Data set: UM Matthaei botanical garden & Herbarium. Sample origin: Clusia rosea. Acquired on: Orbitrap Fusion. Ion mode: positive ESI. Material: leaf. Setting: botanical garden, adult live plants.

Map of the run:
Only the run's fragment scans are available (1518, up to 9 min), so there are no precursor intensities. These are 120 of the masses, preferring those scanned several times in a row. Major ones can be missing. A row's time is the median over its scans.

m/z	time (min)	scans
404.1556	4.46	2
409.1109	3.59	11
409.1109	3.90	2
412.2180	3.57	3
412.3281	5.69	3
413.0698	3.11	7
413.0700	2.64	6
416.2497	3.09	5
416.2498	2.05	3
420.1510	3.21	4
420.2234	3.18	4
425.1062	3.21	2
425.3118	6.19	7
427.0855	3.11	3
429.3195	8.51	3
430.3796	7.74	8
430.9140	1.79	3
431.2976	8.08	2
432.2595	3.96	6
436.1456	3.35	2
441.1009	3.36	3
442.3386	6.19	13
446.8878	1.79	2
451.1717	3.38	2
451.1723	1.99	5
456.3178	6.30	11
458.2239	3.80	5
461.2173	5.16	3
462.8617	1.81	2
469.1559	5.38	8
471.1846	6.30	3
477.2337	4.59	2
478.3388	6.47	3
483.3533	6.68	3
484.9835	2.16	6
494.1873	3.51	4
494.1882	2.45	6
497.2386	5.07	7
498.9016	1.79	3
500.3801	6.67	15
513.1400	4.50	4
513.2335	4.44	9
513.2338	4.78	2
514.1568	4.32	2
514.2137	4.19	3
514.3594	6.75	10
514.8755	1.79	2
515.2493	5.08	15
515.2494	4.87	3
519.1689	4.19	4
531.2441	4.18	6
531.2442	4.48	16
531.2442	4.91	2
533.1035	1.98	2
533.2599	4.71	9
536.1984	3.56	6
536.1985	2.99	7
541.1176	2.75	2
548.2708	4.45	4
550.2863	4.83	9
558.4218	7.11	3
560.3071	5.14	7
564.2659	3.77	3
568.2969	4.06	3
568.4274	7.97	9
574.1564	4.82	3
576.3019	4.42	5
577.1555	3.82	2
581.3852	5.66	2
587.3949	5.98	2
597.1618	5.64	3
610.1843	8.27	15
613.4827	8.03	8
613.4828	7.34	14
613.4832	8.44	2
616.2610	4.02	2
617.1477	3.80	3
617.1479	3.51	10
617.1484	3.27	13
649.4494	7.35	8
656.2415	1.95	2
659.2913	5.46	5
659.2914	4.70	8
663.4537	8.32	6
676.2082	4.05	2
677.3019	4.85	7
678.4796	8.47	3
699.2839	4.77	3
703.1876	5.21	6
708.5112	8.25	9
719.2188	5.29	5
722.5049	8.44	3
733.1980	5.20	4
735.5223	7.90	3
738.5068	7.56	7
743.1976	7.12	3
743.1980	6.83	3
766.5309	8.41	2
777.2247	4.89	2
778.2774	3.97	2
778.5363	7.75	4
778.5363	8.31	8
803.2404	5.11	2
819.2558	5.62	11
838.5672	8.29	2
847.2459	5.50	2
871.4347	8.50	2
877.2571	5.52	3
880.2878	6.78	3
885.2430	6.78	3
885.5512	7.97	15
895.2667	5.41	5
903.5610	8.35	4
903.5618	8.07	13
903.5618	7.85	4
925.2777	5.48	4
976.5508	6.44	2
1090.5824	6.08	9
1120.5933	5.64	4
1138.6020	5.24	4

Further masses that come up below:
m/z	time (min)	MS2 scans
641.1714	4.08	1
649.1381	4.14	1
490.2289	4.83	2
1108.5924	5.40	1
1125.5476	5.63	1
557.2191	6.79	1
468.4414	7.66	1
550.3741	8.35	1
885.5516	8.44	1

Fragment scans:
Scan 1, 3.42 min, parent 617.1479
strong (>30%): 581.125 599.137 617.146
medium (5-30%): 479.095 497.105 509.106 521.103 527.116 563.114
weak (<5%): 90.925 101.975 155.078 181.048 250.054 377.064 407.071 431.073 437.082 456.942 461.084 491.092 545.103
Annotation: Likely Vicenin 2, O=c1cc(-c2ccc(O)cc2)oc2c(C3OC(CO)C(O)C(O)C3O)c(O)c(C3OC(CO)C(O)C(O)C3O)c(O)c12 (C27H30O15, [M+Na]+). Class: Flavonoids.
Fragment ions: 479.095 C23H20NaO10+; 497.105 C23H22NaO11+; 509.106 C24H22NaO11+; 527.116 C24H24NaO12+; 599.137 C27H28NaO14+; 617.146 C27H30NaO15+ precursor
Possible structures for C27H30O15 [M+Na]+ (probability): Vicenin 2, O=c1cc(-c2ccc(O)cc2)oc2c(C3OC(CO)C(O)C(O)C3O)c(O)c(C3OC(CO)C(O)C(O)C3O)c(O)c12: 83%; O=c1c(-c2ccc(O)cc2)coc2c(C3OC(CO)C(O)C(O)C3O)c(O)c(C3OC(CO)C(O)C(O)C3O)c(O)c12: 4%; other: 13%

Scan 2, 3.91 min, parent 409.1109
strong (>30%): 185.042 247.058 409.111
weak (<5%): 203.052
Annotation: Tentatively Sinapoylhexoside, COc1cc(C=CC(=O)OC2OC(CO)C(O)C(O)C2O)cc(OC)c1O or a related isomer (C17H22O10, [M+Na]+).
Fragment ions: 185.042 C6H10NaO5+; 247.058 C11H12NaO5+; 409.111 C17H22NaO10+ precursor
Possible structures for C17H22O10 [M+Na]+ (probability): Sinapoylhexoside, COc1cc(C=CC(=O)OC2OC(CO)C(O)C(O)C2O)cc(OC)c1O: 13%; Sinapic acid O-glucoside, COc1cc(C=CC(=O)O)cc(OC)c1OC1OC(CO)C(O)C(O)C1O: 7%; other: 80%

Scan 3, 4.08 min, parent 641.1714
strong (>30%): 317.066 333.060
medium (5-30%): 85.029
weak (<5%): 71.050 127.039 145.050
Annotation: [M+H]+ of C28H32O17; probably RH-Mpap, COc1cc(O)c2c(=O)c(OC3OC(CO)C(O)C(O)C3OC3OC(CO)C(O)C(O)C3O)c(-c3ccc(O)c(O)c3)oc2c1 or a near isomer. Class: Flavonoids.
Fragment ions: 85.029 C4H5O2+; 317.066 C16H13O7+; 333.060 C16H13O8+

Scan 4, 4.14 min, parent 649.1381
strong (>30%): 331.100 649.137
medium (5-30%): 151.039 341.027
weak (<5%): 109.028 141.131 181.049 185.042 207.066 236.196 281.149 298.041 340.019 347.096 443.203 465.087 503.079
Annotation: [M+Na]+ of C27H30O17; probably myricetin-3-rutinoside, CC1OC(OCC2OC(Oc3c(-c4cc(O)c(O)c(O)c4)oc4cc(O)cc(O)c4c3=O)C(O)C(O)C2O)C(O)C(O)C1O or a near isomer. Class: Flavonoids.
Fragment ions: 151.039 C8H7O3+; 181.049 C9H9O4+; 185.042 C6H10NaO5+; 207.066 C11H11O4+; 331.100 C12H20NaO9+; 341.027 C15H10NaO8+; 503.079 C21H20NaO13+; 649.137 C27H30NaO17+ precursor
Possible structures for C27H30O17 [M+Na]+ (probability): myricetin-3-rutinoside, CC1OC(OCC2OC(Oc3c(-c4cc(O)c(O)c(O)c4)oc4cc(O)cc(O)c4c3=O)C(O)C(O)C2O)C(O)C(O)C1O: 16%; other: 84%

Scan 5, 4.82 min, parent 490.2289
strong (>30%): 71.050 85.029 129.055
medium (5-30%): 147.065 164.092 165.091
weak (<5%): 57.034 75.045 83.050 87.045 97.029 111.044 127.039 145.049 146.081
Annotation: Tentatively Eugenol rutinoside, C=CCc1ccc(OC2OC(COC3OC(C)C(O)C(O)C3O)C(O)C(O)C2O)c(OC)c1 or a related isomer (C22H32O11, [M+NH4]+).
Fragment ions: 57.034 C3H5O+; 71.050 C4H7O+; 75.045 C3H7O2+; 83.050 C5H7O+; 85.029 C4H5O2+; 111.044 C6H7O2+; 129.055 C6H9O3+; 147.065 C6H11O4+; 164.092 C6H14NO4+; 165.091 C10H13O2+
Possible structures for C22H32O11 [M+NH4]+ (probability): Eugenol rutinoside, C=CCc1ccc(OC2OC(COC3OC(C)C(O)C(O)C3O)C(O)C(O)C2O)c(OC)c1: 35%; other: 65%

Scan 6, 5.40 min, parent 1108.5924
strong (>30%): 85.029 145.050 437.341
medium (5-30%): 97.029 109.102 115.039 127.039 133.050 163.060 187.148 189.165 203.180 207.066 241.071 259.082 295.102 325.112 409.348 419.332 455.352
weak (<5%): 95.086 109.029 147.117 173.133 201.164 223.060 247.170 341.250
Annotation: Tentatively CC1(C)CCC2(C(=O)OC3OC(COC4OC(CO)C(O)C(O)C4O)C(O)C(O)C3O)CCC3(C)C(=CCC4C5(C)CCC(OC6OC(CO)C(O)C(OC7OCC(O)C(O)C7O)C6O)C(C)(CO)C5CCC43C)C2C1 or a related isomer (C53H86O23, [M+NH4]+). Class: Prenol lipids.
Fragment ions: 85.029 C4H5O2+; 97.029 C5H5O2+; 109.029 C6H5O2+; 109.102 C8H13+; 115.039 C5H7O3+; 133.050 C5H9O4+; 145.050 C6H9O4+; 163.060 C6H11O5+; 173.133 C13H17+; 187.148 C14H19+; 203.180 C15H23+; 223.060 C11H11O5+; 241.071 C11H13O6+; 247.170 C16H23O2+; 259.082 C11H15O7+; 295.102 C11H19O9+; 325.112 C12H21O10+; 409.348 C29H45O+; 419.332 C30H43O+; 437.341 C30H45O2+; 455.352 C30H47O3+

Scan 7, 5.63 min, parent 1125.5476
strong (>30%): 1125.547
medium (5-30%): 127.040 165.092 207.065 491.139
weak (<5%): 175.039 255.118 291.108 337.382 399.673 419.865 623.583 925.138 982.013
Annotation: Tentatively Glycoside st-j, CC1OC(OC2C(CO)OC(OCC3OC(OC(=O)C45CCC(C)(C)CC4C4=CCC6C7(C)CCC(OC8OC(C(=O)O)C(O)C(O)C8O)C(C)(C)C7CCC6(C)C4(C)CC5)C(O)C(O)C3O)C(O)C2O)C(O)C(O)C1O or a related isomer (C54H86O23, [M+Na]+). This scan alone may not settle the call.
Fragment ions: 175.039 C10H7O3+; 207.065 C11H11O4+; 291.108 C12H19O8+; 337.382 C24H49+; 1125.547 C54H86NaO23+ precursor

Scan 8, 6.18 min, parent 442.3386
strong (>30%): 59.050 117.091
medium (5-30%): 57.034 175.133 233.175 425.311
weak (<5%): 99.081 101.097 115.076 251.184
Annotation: Likely PPG (7), CC(O)COC(C)COC(C)COC(C)COC(C)COC(C)COC(C)CO (C21H44O8, [M+NH4]+). Class: Organooxygen compounds.
Fragment ions: 57.034 C3H5O+; 59.050 C3H7O+; 115.076 C6H11O2+; 117.091 C6H13O2+; 175.133 C9H19O3+; 233.175 C12H25O4+; 425.311 C21H45O8+
Possible structures for C21H44O8 [M+NH4]+ (probability): PPG (7), CC(O)COC(C)COC(C)COC(C)COC(C)COC(C)COC(C)CO: 86%; CC(O)COCC(C)OCC(C)OCC(C)OCC(C)OCC(C)OCC(C)O: 3%; other: 11%

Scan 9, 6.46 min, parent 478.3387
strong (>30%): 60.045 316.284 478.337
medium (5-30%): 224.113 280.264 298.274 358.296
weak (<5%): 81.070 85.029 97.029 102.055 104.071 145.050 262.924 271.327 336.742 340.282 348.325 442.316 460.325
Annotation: A weak lead: HexCer 18:0;O2, C24H47NO8, [M+H]+.
Fragment ions: 60.045 C2H6NO+; 85.029 C4H5O2+; 224.113 C8H18NO6+; 280.264 C18H34NO+; 298.274 C18H36NO2+; 316.284 C18H38NO3+; 358.296 C20H40NO4+; 478.337 C24H48NO8+ precursor

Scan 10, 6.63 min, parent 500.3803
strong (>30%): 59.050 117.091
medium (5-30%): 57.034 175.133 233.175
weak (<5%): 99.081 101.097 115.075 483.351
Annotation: Likely PPG (8), CC(O)COC(C)COC(C)COC(C)COC(C)COC(C)COC(C)COC(C)CO (C24H50O9, [M+NH4]+). Class: Organooxygen compounds.
Fragment ions: 57.034 C3H5O+; 59.050 C3H7O+; 117.091 C6H13O2+; 175.133 C9H19O3+; 233.175 C12H25O4+
Possible structures for C24H50O9 [M+NH4]+ (probability): PPG (8), CC(O)COC(C)COC(C)COC(C)COC(C)COC(C)COC(C)COC(C)CO: 72%; CC(O)COC(C)COC(C)COC(C)COCC(C)OCC(C)OCC(C)OCC(C)O: 6%; other: 22%

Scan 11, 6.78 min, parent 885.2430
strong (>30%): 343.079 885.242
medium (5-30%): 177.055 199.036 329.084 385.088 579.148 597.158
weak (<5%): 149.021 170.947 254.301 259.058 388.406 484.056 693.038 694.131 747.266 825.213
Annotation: COc1cc(C=CC(=O)OCC2OC(COC(C)=O)(OC3OC(COC(C)=O)C(OC(C)=O)C(O)C3OC(C)=O)C(OC(=O)C=Cc3ccc(O)c(OC)c3)C2O)ccc1O or a close isomer (C40H46O21, [M+Na]+). Class: Carboxylic acids and derivatives.
Fragment ions: 177.055 C10H9O3+; 199.036 C10H8NaO3+; 259.058 C12H12NaO5+; 329.084 C12H18NaO9+; 343.079 C16H16NaO7+; 385.088 C18H18NaO8+; 579.148 C28H28NaO12+; 597.158 C28H30NaO13+; 885.242 C40H46NaO21+ precursor
Possible structures for C40H46O21 [M+Na]+ (probability): COc1cc(C=CC(=O)OCC2OC(COC(C)=O)(OC3OC(COC(C)=O)C(OC(C)=O)C(O)C3OC(C)=O)C(OC(=O)C=Cc3ccc(O)c(OC)c3)C2O)ccc1O: 17%; COc1cc(C=CC(=O)OCC2OC(COC(C)=O)(OC3OC(COC(C)=O)C(O)C(OC(C)=O)C3OC(C)=O)C(OC(=O)C=Cc3ccc(O)c(OC)c3)C2O)ccc1O: 10%; COc1cc(C=CC(=O)OCC2OC(COC(C)=O)(OC3OC(COC(C)=O)C(OC(C)=O)C(OC(C)=O)C3O)C(OC(=O)C=Cc3ccc(O)c(OC)c3)C2O)ccc1O: 6%; COc1cc(C=CC(=O)OCC2OC(CO)(OC3OC(COC(C)=O)C(OC(C)=O)C(O)C3OC(C)=O)C(OC(=O)C=Cc3ccc(OC(C)=O)c(OC)c3)C2O)ccc1O (in silico): 4%; other: 63%

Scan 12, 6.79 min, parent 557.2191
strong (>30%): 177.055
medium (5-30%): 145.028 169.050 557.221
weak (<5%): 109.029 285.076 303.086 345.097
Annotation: [M+Na]+ of C24H38O13; best candidate, uncertain: CC(O)CC(=O)OC(C)CC(=O)OC(C)CC(=O)OC(C)CC(=O)OC(C)CC(=O)OC(C)CC(=O)O. This scan alone may not settle the call.
Fragment ions: 145.028 C9H5O2+; 169.050 C8H9O4+; 177.055 C10H9O3+; 303.086 C16H15O6+; 557.221 C24H38NaO13+ precursor
Possible structures for C24H38O13 [M+Na]+ (probability): CC(O)CC(=O)OC(C)CC(=O)OC(C)CC(=O)OC(C)CC(=O)OC(C)CC(=O)OC(C)CC(=O)O: 62%; other: 38%

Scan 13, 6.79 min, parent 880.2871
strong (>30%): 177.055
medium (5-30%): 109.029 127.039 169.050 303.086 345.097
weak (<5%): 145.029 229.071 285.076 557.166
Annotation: Appears at about the same time as scan 11, and together they fit one molecule, C40H46O21, as [M+Na]+ there and [M+NH4]+ here. From this scan alone: Tentatively COc1cc(C=CC(=O)OCC2OC(COC(C)=O)(OC3OC(COC(C)=O)C(O)C(OC(C)=O)C3OC(C)=O)C(OC(=O)C=Cc3ccc(O)c(OC)c3)C2O)ccc1O or a related isomer (C40H46O21, [M+NH4]+).
Fragment ions: 109.029 C6H5O2+; 169.050 C8H9O4+; 177.055 C10H9O3+; 285.076 C16H13O5+; 303.086 C16H15O6+; 345.097 C18H17O7+; 557.166 C28H29O12+

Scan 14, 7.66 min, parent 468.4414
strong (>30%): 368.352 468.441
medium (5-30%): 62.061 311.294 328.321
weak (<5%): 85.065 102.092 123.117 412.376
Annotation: [M+H]+ of C29H57NO3; probably CCCCCCCCCCCCCCCCCC(=O)OCCN1C(C)(C)CC(O)CC1(C)C or a near isomer. Class: Fatty Acyls.
Fragment ions: 62.061 C2H8NO+; 85.065 C5H9O+; 102.092 C5H12NO+; 311.294 C20H39O2+; 328.321 C20H42NO2+; 368.352 C23H46NO2+; 468.441 C29H58NO3+ precursor

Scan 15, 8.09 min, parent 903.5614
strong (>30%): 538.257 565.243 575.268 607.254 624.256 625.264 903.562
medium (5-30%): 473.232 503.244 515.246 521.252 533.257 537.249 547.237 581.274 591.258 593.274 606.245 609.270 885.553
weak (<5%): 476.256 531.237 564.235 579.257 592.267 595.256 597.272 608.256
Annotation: Tentatively C=Cc1c(C)c2cc3nc(c4c5nc(cc6[nH]c(cc1[nH]2)c(C)c6CC)C(C)=C5C(=O)OC4(O)C(=O)OC)C(CCC(=O)OCC=C(C)CCCC(C)CCCC(C)CCCC(C)C)C3C or a related isomer (C55H74N4O7, [M+H]+). Class: Tetrapyrroles and derivatives.
Fragment ions: 473.232 C30H33O5+; 515.246 C33H31N4O2+; 537.249 C32H33N4O4+; 565.243 C33H33N4O5+; 593.274 C35H37N4O5+; 606.245 C35H34N4O6+•; 607.254 C35H35N4O6+; 609.270 C35H37N4O6+; 624.256 C35H36N4O7+•; 625.264 C35H37N4O7+; 885.553 C55H73N4O6+; 903.562 C55H75N4O7+ precursor

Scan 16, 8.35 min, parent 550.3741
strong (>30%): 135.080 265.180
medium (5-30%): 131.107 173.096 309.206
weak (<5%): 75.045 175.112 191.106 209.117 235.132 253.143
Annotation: [M+NH4]+ of C31H48O7; best candidate, uncertain: CCCCOCCOCC(O)COc1ccc(C(C)(C)c2ccc(OCC(O)COCCCC)cc2)cc1. Class: Benzene and substituted derivatives.
Fragment ions: 131.107 C7H15O2+; 135.080 C9H11O+; 173.096 C12H13O+; 265.180 C16H25O3+; 309.206 C18H29O4+
Possible structures for C31H48O7 [M+NH4]+ (probability): CCCCOCCOCC(O)COc1ccc(C(C)(C)c2ccc(OCC(O)COCCCC)cc2)cc1: 65%; CC(C)COCCOCC(O)COc1ccc(C(C)(C)c2ccc(OCC(O)COCC(C)C)cc2)cc1 (in silico): 3%; other: 32%

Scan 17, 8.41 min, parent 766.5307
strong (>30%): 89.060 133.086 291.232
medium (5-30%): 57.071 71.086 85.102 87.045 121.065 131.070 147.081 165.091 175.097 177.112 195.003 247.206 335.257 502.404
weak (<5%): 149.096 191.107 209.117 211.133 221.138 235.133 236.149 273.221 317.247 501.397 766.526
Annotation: Tentatively CCCCCCCCCc1ccc(OCCOCCOCCOCCOCCOCCOCCOCCOCCOCCOCCOCCO)cc1 or a related isomer (C39H72O13, [M+NH4]+).
Fragment ions: 57.071 C4H9+; 71.086 C5H11+; 85.102 C6H13+; 87.045 C4H7O2+; 89.060 C4H9O2+; 121.065 C8H9O+; 131.070 C6H11O3+; 133.086 C6H13O3+; 147.081 C10H11O+; 149.096 C10H13O+; 165.091 C10H13O2+; 175.097 C8H15O4+; 177.112 C8H17O4+; 221.138 C10H21O5+; 247.206 C17H27O+; 273.221 C19H29O+; 291.232 C19H31O2+; 335.257 C21H35O3+; 766.526 C39H76NO13+ precursor
Possible structures for C39H72O13 [M+NH4]+ (probability): CCCCCCCCCc1ccc(OCCOCCOCCOCCOCCOCCOCCOCCOCCOCCOCCOCCO)cc1: 33%; CCCCCCC(C)(C)c1ccc(OCCOCCOCCOCCOCCOCCOCCOCCOCCOCCOCCOCCO)cc1: 4%; other: 63%

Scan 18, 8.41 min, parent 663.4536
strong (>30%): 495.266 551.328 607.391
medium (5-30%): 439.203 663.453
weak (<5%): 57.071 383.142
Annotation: [M+H]+ of Tris(2,4-di-tert-butylphenyl)phosphate (C42H63O4P); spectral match. CC(C)(C)c1cc(C(C)(C)C)ccc1OP(=O)(Oc1ccc(C(C)(C)C)cc1C(C)(C)C)Oc1ccc(C(C)(C)C)cc1C(C)(C)C. (Organic phosphoric acids and derivatives).
Fragment ions: 383.142 C22H24O4P+; 439.203 C26H32O4P+; 495.266 C30H40O4P+; 551.328 C34H48O4P+; 607.391 C38H56O4P+; 663.453 C42H64O4P+ precursor

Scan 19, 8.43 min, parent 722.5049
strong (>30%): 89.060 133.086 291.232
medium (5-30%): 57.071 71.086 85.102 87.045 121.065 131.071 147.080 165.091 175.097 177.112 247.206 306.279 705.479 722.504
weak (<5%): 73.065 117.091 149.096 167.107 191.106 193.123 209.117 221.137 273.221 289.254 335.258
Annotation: Tentatively CCCCCCCCCc1ccc(OCCOCCOCCOCCOCCOCCOCCOCCOCCOCCOCCO)cc1 or a related isomer (C37H68O12, [M+NH4]+). Class: Phenol ethers.
Fragment ions: 57.071 C4H9+; 71.086 C5H11+; 85.102 C6H13+; 87.045 C4H7O2+; 89.060 C4H9O2+; 121.065 C8H9O+; 131.071 C6H11O3+; 133.086 C6H13O3+; 147.080 C10H11O+; 165.091 C10H13O2+; 175.097 C8H15O4+; 177.112 C8H17O4+; 191.106 C12H15O2+; 209.117 C12H17O3+; 247.206 C17H27O+; 291.232 C19H31O2+; 306.279 C20H36NO+; 335.258 C21H35O3+; 705.479 C37H69O12+; 722.504 C37H72NO12+ precursor
Possible structures for C37H68O12 [M+NH4]+ (probability): CCCCCCCCCc1ccc(OCCOCCOCCOCCOCCOCCOCCOCCOCCOCCOCCO)cc1: 37%; CCCCCCC(C)(C)c1ccc(OCCOCCOCCOCCOCCOCCOCCOCCOCCOCCOCCO)cc1: 11%; CCC(C)CCC(CC)c1ccc(OCCOCCOCCOCCOCCOCCOCCOCCOCCOCCOCCO)cc1: 6%; other: 46%

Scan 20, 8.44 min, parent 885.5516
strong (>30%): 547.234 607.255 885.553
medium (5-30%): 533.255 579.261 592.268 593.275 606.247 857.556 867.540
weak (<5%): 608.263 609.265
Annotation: Tentatively Pheophytin-b, C=Cc1c(C)c2cc3nc(c4c5[nH]c(cc6nc(cc1[nH]2)C(C=O)=C6CC)c(C)c5C(=O)C4C(=O)OC)C(CCC(=O)OCC=C(C)CCCC(C)CCCC(C)CCCC(C)C)C3C or a related isomer (C55H72N4O6, [M+H]+). Class: Tetrapyrroles and derivatives. This scan alone may not settle the call.
Fragment ions: 533.255 C33H33N4O3+; 547.234 C33H31N4O4+; 579.261 C34H35N4O5+; 593.275 C35H37N4O5+; 606.247 C35H34N4O6+•; 607.255 C35H35N4O6+; 857.556 C54H73N4O5+; 867.540 C55H71N4O5+; 885.553 C55H73N4O6+ precursor

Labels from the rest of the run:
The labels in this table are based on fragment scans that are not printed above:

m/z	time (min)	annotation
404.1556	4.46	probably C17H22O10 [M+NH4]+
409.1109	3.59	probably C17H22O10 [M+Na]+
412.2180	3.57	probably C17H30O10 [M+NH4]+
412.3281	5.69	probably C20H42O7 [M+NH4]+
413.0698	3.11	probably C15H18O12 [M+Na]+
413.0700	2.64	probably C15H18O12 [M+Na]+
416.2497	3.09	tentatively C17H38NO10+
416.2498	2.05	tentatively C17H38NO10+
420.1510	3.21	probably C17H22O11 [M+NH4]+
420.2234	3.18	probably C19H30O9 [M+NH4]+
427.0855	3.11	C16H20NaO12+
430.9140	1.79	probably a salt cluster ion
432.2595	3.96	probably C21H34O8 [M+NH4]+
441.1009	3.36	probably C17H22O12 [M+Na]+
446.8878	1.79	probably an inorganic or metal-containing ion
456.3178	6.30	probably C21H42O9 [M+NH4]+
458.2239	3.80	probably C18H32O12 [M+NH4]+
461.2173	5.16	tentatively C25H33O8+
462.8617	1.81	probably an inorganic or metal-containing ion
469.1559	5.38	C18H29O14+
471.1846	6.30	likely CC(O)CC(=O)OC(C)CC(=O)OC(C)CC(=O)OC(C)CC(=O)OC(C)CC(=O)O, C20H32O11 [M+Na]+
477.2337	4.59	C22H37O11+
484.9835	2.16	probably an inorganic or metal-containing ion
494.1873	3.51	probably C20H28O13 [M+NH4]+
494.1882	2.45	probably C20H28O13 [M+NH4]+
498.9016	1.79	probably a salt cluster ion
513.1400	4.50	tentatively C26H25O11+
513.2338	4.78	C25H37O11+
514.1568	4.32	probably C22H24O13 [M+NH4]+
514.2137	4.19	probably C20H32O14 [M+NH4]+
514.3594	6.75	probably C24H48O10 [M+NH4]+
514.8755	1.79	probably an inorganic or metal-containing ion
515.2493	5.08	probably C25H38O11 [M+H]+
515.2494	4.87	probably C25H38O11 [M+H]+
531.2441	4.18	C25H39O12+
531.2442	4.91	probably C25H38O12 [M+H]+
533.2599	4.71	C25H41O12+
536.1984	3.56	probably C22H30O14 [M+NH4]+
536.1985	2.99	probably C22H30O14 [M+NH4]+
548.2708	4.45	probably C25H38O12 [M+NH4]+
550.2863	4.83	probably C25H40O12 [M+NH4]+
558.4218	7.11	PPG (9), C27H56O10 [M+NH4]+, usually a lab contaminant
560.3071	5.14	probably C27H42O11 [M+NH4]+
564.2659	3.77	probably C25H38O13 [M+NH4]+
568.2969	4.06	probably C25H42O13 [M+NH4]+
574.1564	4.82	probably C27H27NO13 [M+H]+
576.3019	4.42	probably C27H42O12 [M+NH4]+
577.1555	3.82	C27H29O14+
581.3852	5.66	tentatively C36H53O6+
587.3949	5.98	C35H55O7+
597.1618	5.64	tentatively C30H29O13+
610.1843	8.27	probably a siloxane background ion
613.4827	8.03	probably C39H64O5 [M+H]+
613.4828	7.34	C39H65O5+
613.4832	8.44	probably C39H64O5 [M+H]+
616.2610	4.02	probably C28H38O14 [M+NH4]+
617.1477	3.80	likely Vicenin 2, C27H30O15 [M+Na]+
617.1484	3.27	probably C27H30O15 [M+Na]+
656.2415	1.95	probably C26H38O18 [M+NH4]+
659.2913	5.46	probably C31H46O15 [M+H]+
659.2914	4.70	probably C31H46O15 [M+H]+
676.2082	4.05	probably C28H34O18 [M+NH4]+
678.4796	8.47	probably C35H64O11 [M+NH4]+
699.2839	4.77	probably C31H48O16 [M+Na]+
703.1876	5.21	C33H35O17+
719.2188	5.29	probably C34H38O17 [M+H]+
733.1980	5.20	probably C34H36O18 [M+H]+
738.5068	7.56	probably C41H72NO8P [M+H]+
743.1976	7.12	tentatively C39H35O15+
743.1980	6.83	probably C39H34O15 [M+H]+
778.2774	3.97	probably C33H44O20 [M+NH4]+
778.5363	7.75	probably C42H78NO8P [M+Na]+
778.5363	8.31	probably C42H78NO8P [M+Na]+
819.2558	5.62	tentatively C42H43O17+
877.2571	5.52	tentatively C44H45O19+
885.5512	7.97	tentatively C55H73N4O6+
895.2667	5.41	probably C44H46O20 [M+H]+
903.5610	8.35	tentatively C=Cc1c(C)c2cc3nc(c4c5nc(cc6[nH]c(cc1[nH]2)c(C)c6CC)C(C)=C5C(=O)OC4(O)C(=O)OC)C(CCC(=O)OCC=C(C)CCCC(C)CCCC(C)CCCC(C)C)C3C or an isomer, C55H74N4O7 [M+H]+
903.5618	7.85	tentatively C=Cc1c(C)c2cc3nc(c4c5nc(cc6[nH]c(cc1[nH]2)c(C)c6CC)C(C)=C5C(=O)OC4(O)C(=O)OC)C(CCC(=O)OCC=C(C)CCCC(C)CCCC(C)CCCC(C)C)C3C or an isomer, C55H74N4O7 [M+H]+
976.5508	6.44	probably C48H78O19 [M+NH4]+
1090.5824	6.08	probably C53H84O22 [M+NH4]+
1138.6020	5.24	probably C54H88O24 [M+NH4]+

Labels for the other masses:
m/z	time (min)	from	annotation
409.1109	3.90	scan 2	tentatively Sinapoylhexoside or an isomer, C17H22O10 [M+Na]+
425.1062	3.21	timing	probably [M+Na]+ of the molecule that gives 420.1510 (C17H22O11)
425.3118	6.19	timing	probably [M+H]+ of the molecule that gives 442.3386 (likely PPG (7)), usually a lab contaminant
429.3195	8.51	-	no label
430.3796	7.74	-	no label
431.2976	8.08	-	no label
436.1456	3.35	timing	probably [M+NH4]+ of the molecule that gives 441.1009 (C17H22O12)
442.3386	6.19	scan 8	likely PPG (7), C21H44O8 [M+NH4]+, usually a lab contaminant
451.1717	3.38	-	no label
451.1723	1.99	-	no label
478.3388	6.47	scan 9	tentatively HexCer 18:0;O2, C24H47NO8 [M+H]+
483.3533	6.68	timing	probably [M+H]+ of the molecule that gives 500.3801 (likely PPG (8)), usually a lab contaminant
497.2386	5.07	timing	probably [M+H-H2O]+ of the molecule that gives 515.2493 (C25H38O11)
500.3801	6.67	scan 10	likely PPG (8), C24H50O9 [M+NH4]+, usually a lab contaminant
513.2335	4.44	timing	probably [M+H-H2O]+ of the molecule that gives 548.2708 (C25H38O12)
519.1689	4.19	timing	probably [M+Na]+ of the molecule that gives 514.2137 (C20H32O14)
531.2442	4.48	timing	probably [M+H]+ of the molecule that gives 548.2708 (C25H38O12)
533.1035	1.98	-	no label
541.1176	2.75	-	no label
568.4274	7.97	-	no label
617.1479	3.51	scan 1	likely Vicenin 2, C27H30O15 [M+Na]+
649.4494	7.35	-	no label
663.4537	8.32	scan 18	putatively Tris(2,4-di-tert-butylphenyl)phosphate, C42H63O4P [M+H]+, usually a lab contaminant
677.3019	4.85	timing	probably [M+H]+ of the molecule that gives 699.2839 (C31H48O16)
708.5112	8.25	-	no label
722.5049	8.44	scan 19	tentatively CCCCCCCCCc1ccc(OCCOCCOCCOCCOCCOCCOCCOCCOCCOCCOCCO)cc1 or an isomer, C37H68O12 [M+NH4]+, usually a lab contaminant
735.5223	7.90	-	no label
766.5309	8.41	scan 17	tentatively CCCCCCCCCc1ccc(OCCOCCOCCOCCOCCOCCOCCOCCOCCOCCOCCOCCO)cc1 or an isomer, C39H72O13 [M+NH4]+, usually a lab contaminant
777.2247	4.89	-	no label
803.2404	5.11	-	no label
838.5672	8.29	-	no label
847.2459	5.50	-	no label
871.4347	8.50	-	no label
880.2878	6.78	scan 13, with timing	tentatively COc1cc(C=CC(=O)OCC2OC(COC(C)=O)(OC3OC(COC(C)=O)C(O)C(OC(C)=O)C3OC(C)=O)C(OC(=O)C=Cc3ccc(O)c(OC)c3)C2O)ccc1O or an isomer, C40H46O21 [M+NH4]+, though it may just be [M+NH4]+ of the molecule that gives 885.2430 (C40H46O21)
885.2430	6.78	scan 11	COc1cc(C=CC(=O)OCC2OC(COC(C)=O)(OC3OC(COC(C)=O)C(OC(C)=O)C(O)C3OC(C)=O)C(OC(=O)C=Cc3ccc(O)c(OC)c3)C2O)ccc1O or an isomer, C40H46O21 [M+Na]+
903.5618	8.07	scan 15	tentatively C=Cc1c(C)c2cc3nc(c4c5nc(cc6[nH]c(cc1[nH]2)c(C)c6CC)C(C)=C5C(=O)OC4(O)C(=O)OC)C(CCC(=O)OCC=C(C)CCCC(C)CCCC(C)CCCC(C)C)C3C or an isomer, C55H74N4O7 [M+H]+
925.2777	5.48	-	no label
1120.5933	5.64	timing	probably [M+NH4]+ of the molecule that gives 1125.5476 (tentatively Glycoside st-j or an isomer)
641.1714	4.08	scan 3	likely RH-Mpap or an isomer, C28H32O17 [M+H]+
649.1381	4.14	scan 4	likely myricetin-3-rutinoside or an isomer, C27H30O17 [M+Na]+
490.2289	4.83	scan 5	tentatively Eugenol rutinoside or an isomer, C22H32O11 [M+NH4]+
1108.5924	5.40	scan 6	tentatively CC1(C)CCC2(C(=O)OC3OC(COC4OC(CO)C(O)C(O)C4O)C(O)C(O)C3O)CCC3(C)C(=CCC4C5(C)CCC(OC6OC(CO)C(O)C(OC7OCC(O)C(O)C7O)C6O)C(C)(CO)C5CCC43C)C2C1 or an isomer, C53H86O23 [M+NH4]+
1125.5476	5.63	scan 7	tentatively Glycoside st-j or an isomer, C54H86O23 [M+Na]+
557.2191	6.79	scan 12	tentatively CC(O)CC(=O)OC(C)CC(=O)OC(C)CC(=O)OC(C)CC(=O)OC(C)CC(=O)OC(C)CC(=O)O, C24H38O13 [M+Na]+, usually a lab contaminant
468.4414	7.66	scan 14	likely CCCCCCCCCCCCCCCCCC(=O)OCCN1C(C)(C)CC(O)CC1(C)C or an isomer, C29H57NO3 [M+H]+, usually a lab contaminant
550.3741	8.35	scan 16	tentatively CCCCOCCOCC(O)COc1ccc(C(C)(C)c2ccc(OCC(O)COCCCC)cc2)cc1, C31H48O7 [M+NH4]+, usually a lab contaminant
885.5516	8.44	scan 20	tentatively Pheophytin-b or an isomer, C55H72N4O6 [M+H]+

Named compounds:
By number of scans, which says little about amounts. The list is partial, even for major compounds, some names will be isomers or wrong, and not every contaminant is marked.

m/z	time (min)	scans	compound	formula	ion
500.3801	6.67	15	likely PPG (8), usually a lab contaminant	C24H50O9	[M+NH4]+
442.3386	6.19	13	likely PPG (7), usually a lab contaminant	C21H44O8	[M+NH4]+
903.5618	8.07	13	tentatively C=Cc1c(C)c2cc3nc(c4c5nc(cc6[nH]c(cc1[nH]2)c(C)c6CC)C(C)=C5C(=O)OC4(O)C(=O)OC)C(CCC(=O)OCC=C(C)CCCC(C)CCCC(C)CCCC(C)C)C3C or an isomer	C55H74N4O7	[M+H]+
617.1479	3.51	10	likely Vicenin 2	C27H30O15	[M+Na]+
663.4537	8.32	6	putatively Tris(2,4-di-tert-butylphenyl)phosphate, usually a lab contaminant	C42H63O4P	[M+H]+
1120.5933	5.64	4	tentatively Glycoside st-j or an isomer	C54H86O23	probably [M+NH4]+
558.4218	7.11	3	PPG (9), usually a lab contaminant	C27H56O10	[M+NH4]+
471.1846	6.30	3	likely CC(O)CC(=O)OC(C)CC(=O)OC(C)CC(=O)OC(C)CC(=O)OC(C)CC(=O)O	C20H32O11	[M+Na]+
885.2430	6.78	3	COc1cc(C=CC(=O)OCC2OC(COC(C)=O)(OC3OC(COC(C)=O)C(OC(C)=O)C(O)C3OC(C)=O)C(OC(=O)C=Cc3ccc(O)c(OC)c3)C2O)ccc1O or an isomer	C40H46O21	[M+Na]+
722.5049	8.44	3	tentatively CCCCCCCCCc1ccc(OCCOCCOCCOCCOCCOCCOCCOCCOCCOCCOCCO)cc1 or an isomer, usually a lab contaminant	C37H68O12	[M+NH4]+
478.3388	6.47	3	tentatively HexCer 18:0;O2	C24H47NO8	[M+H]+
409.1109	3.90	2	tentatively Sinapoylhexoside or an isomer	C17H22O10	[M+Na]+
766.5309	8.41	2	tentatively CCCCCCCCCc1ccc(OCCOCCOCCOCCOCCOCCOCCOCCOCCOCCOCCOCCO)cc1 or an isomer, usually a lab contaminant	C39H72O13	[M+NH4]+
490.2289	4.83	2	tentatively Eugenol rutinoside or an isomer	C22H32O11	[M+NH4]+
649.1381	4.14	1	likely myricetin-3-rutinoside or an isomer	C27H30O17	[M+Na]+
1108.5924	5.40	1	tentatively CC1(C)CCC2(C(=O)OC3OC(COC4OC(CO)C(O)C(O)C4O)C(O)C(O)C3O)CCC3(C)C(=CCC4C5(C)CCC(OC6OC(CO)C(O)C(OC7OCC(O)C(O)C7O)C6O)C(C)(CO)C5CCC43C)C2C1 or an isomer	C53H86O23	[M+NH4]+
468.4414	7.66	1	likely CCCCCCCCCCCCCCCCCC(=O)OCCN1C(C)(C)CC(O)CC1(C)C or an isomer, usually a lab contaminant	C29H57NO3	[M+H]+
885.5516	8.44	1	tentatively Pheophytin-b or an isomer	C55H72N4O6	[M+H]+
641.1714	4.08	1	likely RH-Mpap or an isomer	C28H32O17	[M+H]+
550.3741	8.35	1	tentatively CCCCOCCOCC(O)COc1ccc(C(C)(C)c2ccc(OCC(O)COCCCC)cc2)cc1, usually a lab contaminant	C31H48O7	[M+NH4]+
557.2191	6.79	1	tentatively CC(O)CC(=O)OC(C)CC(=O)OC(C)CC(=O)OC(C)CC(=O)OC(C)CC(=O)OC(C)CC(=O)O, usually a lab contaminant	C24H38O13	[M+Na]+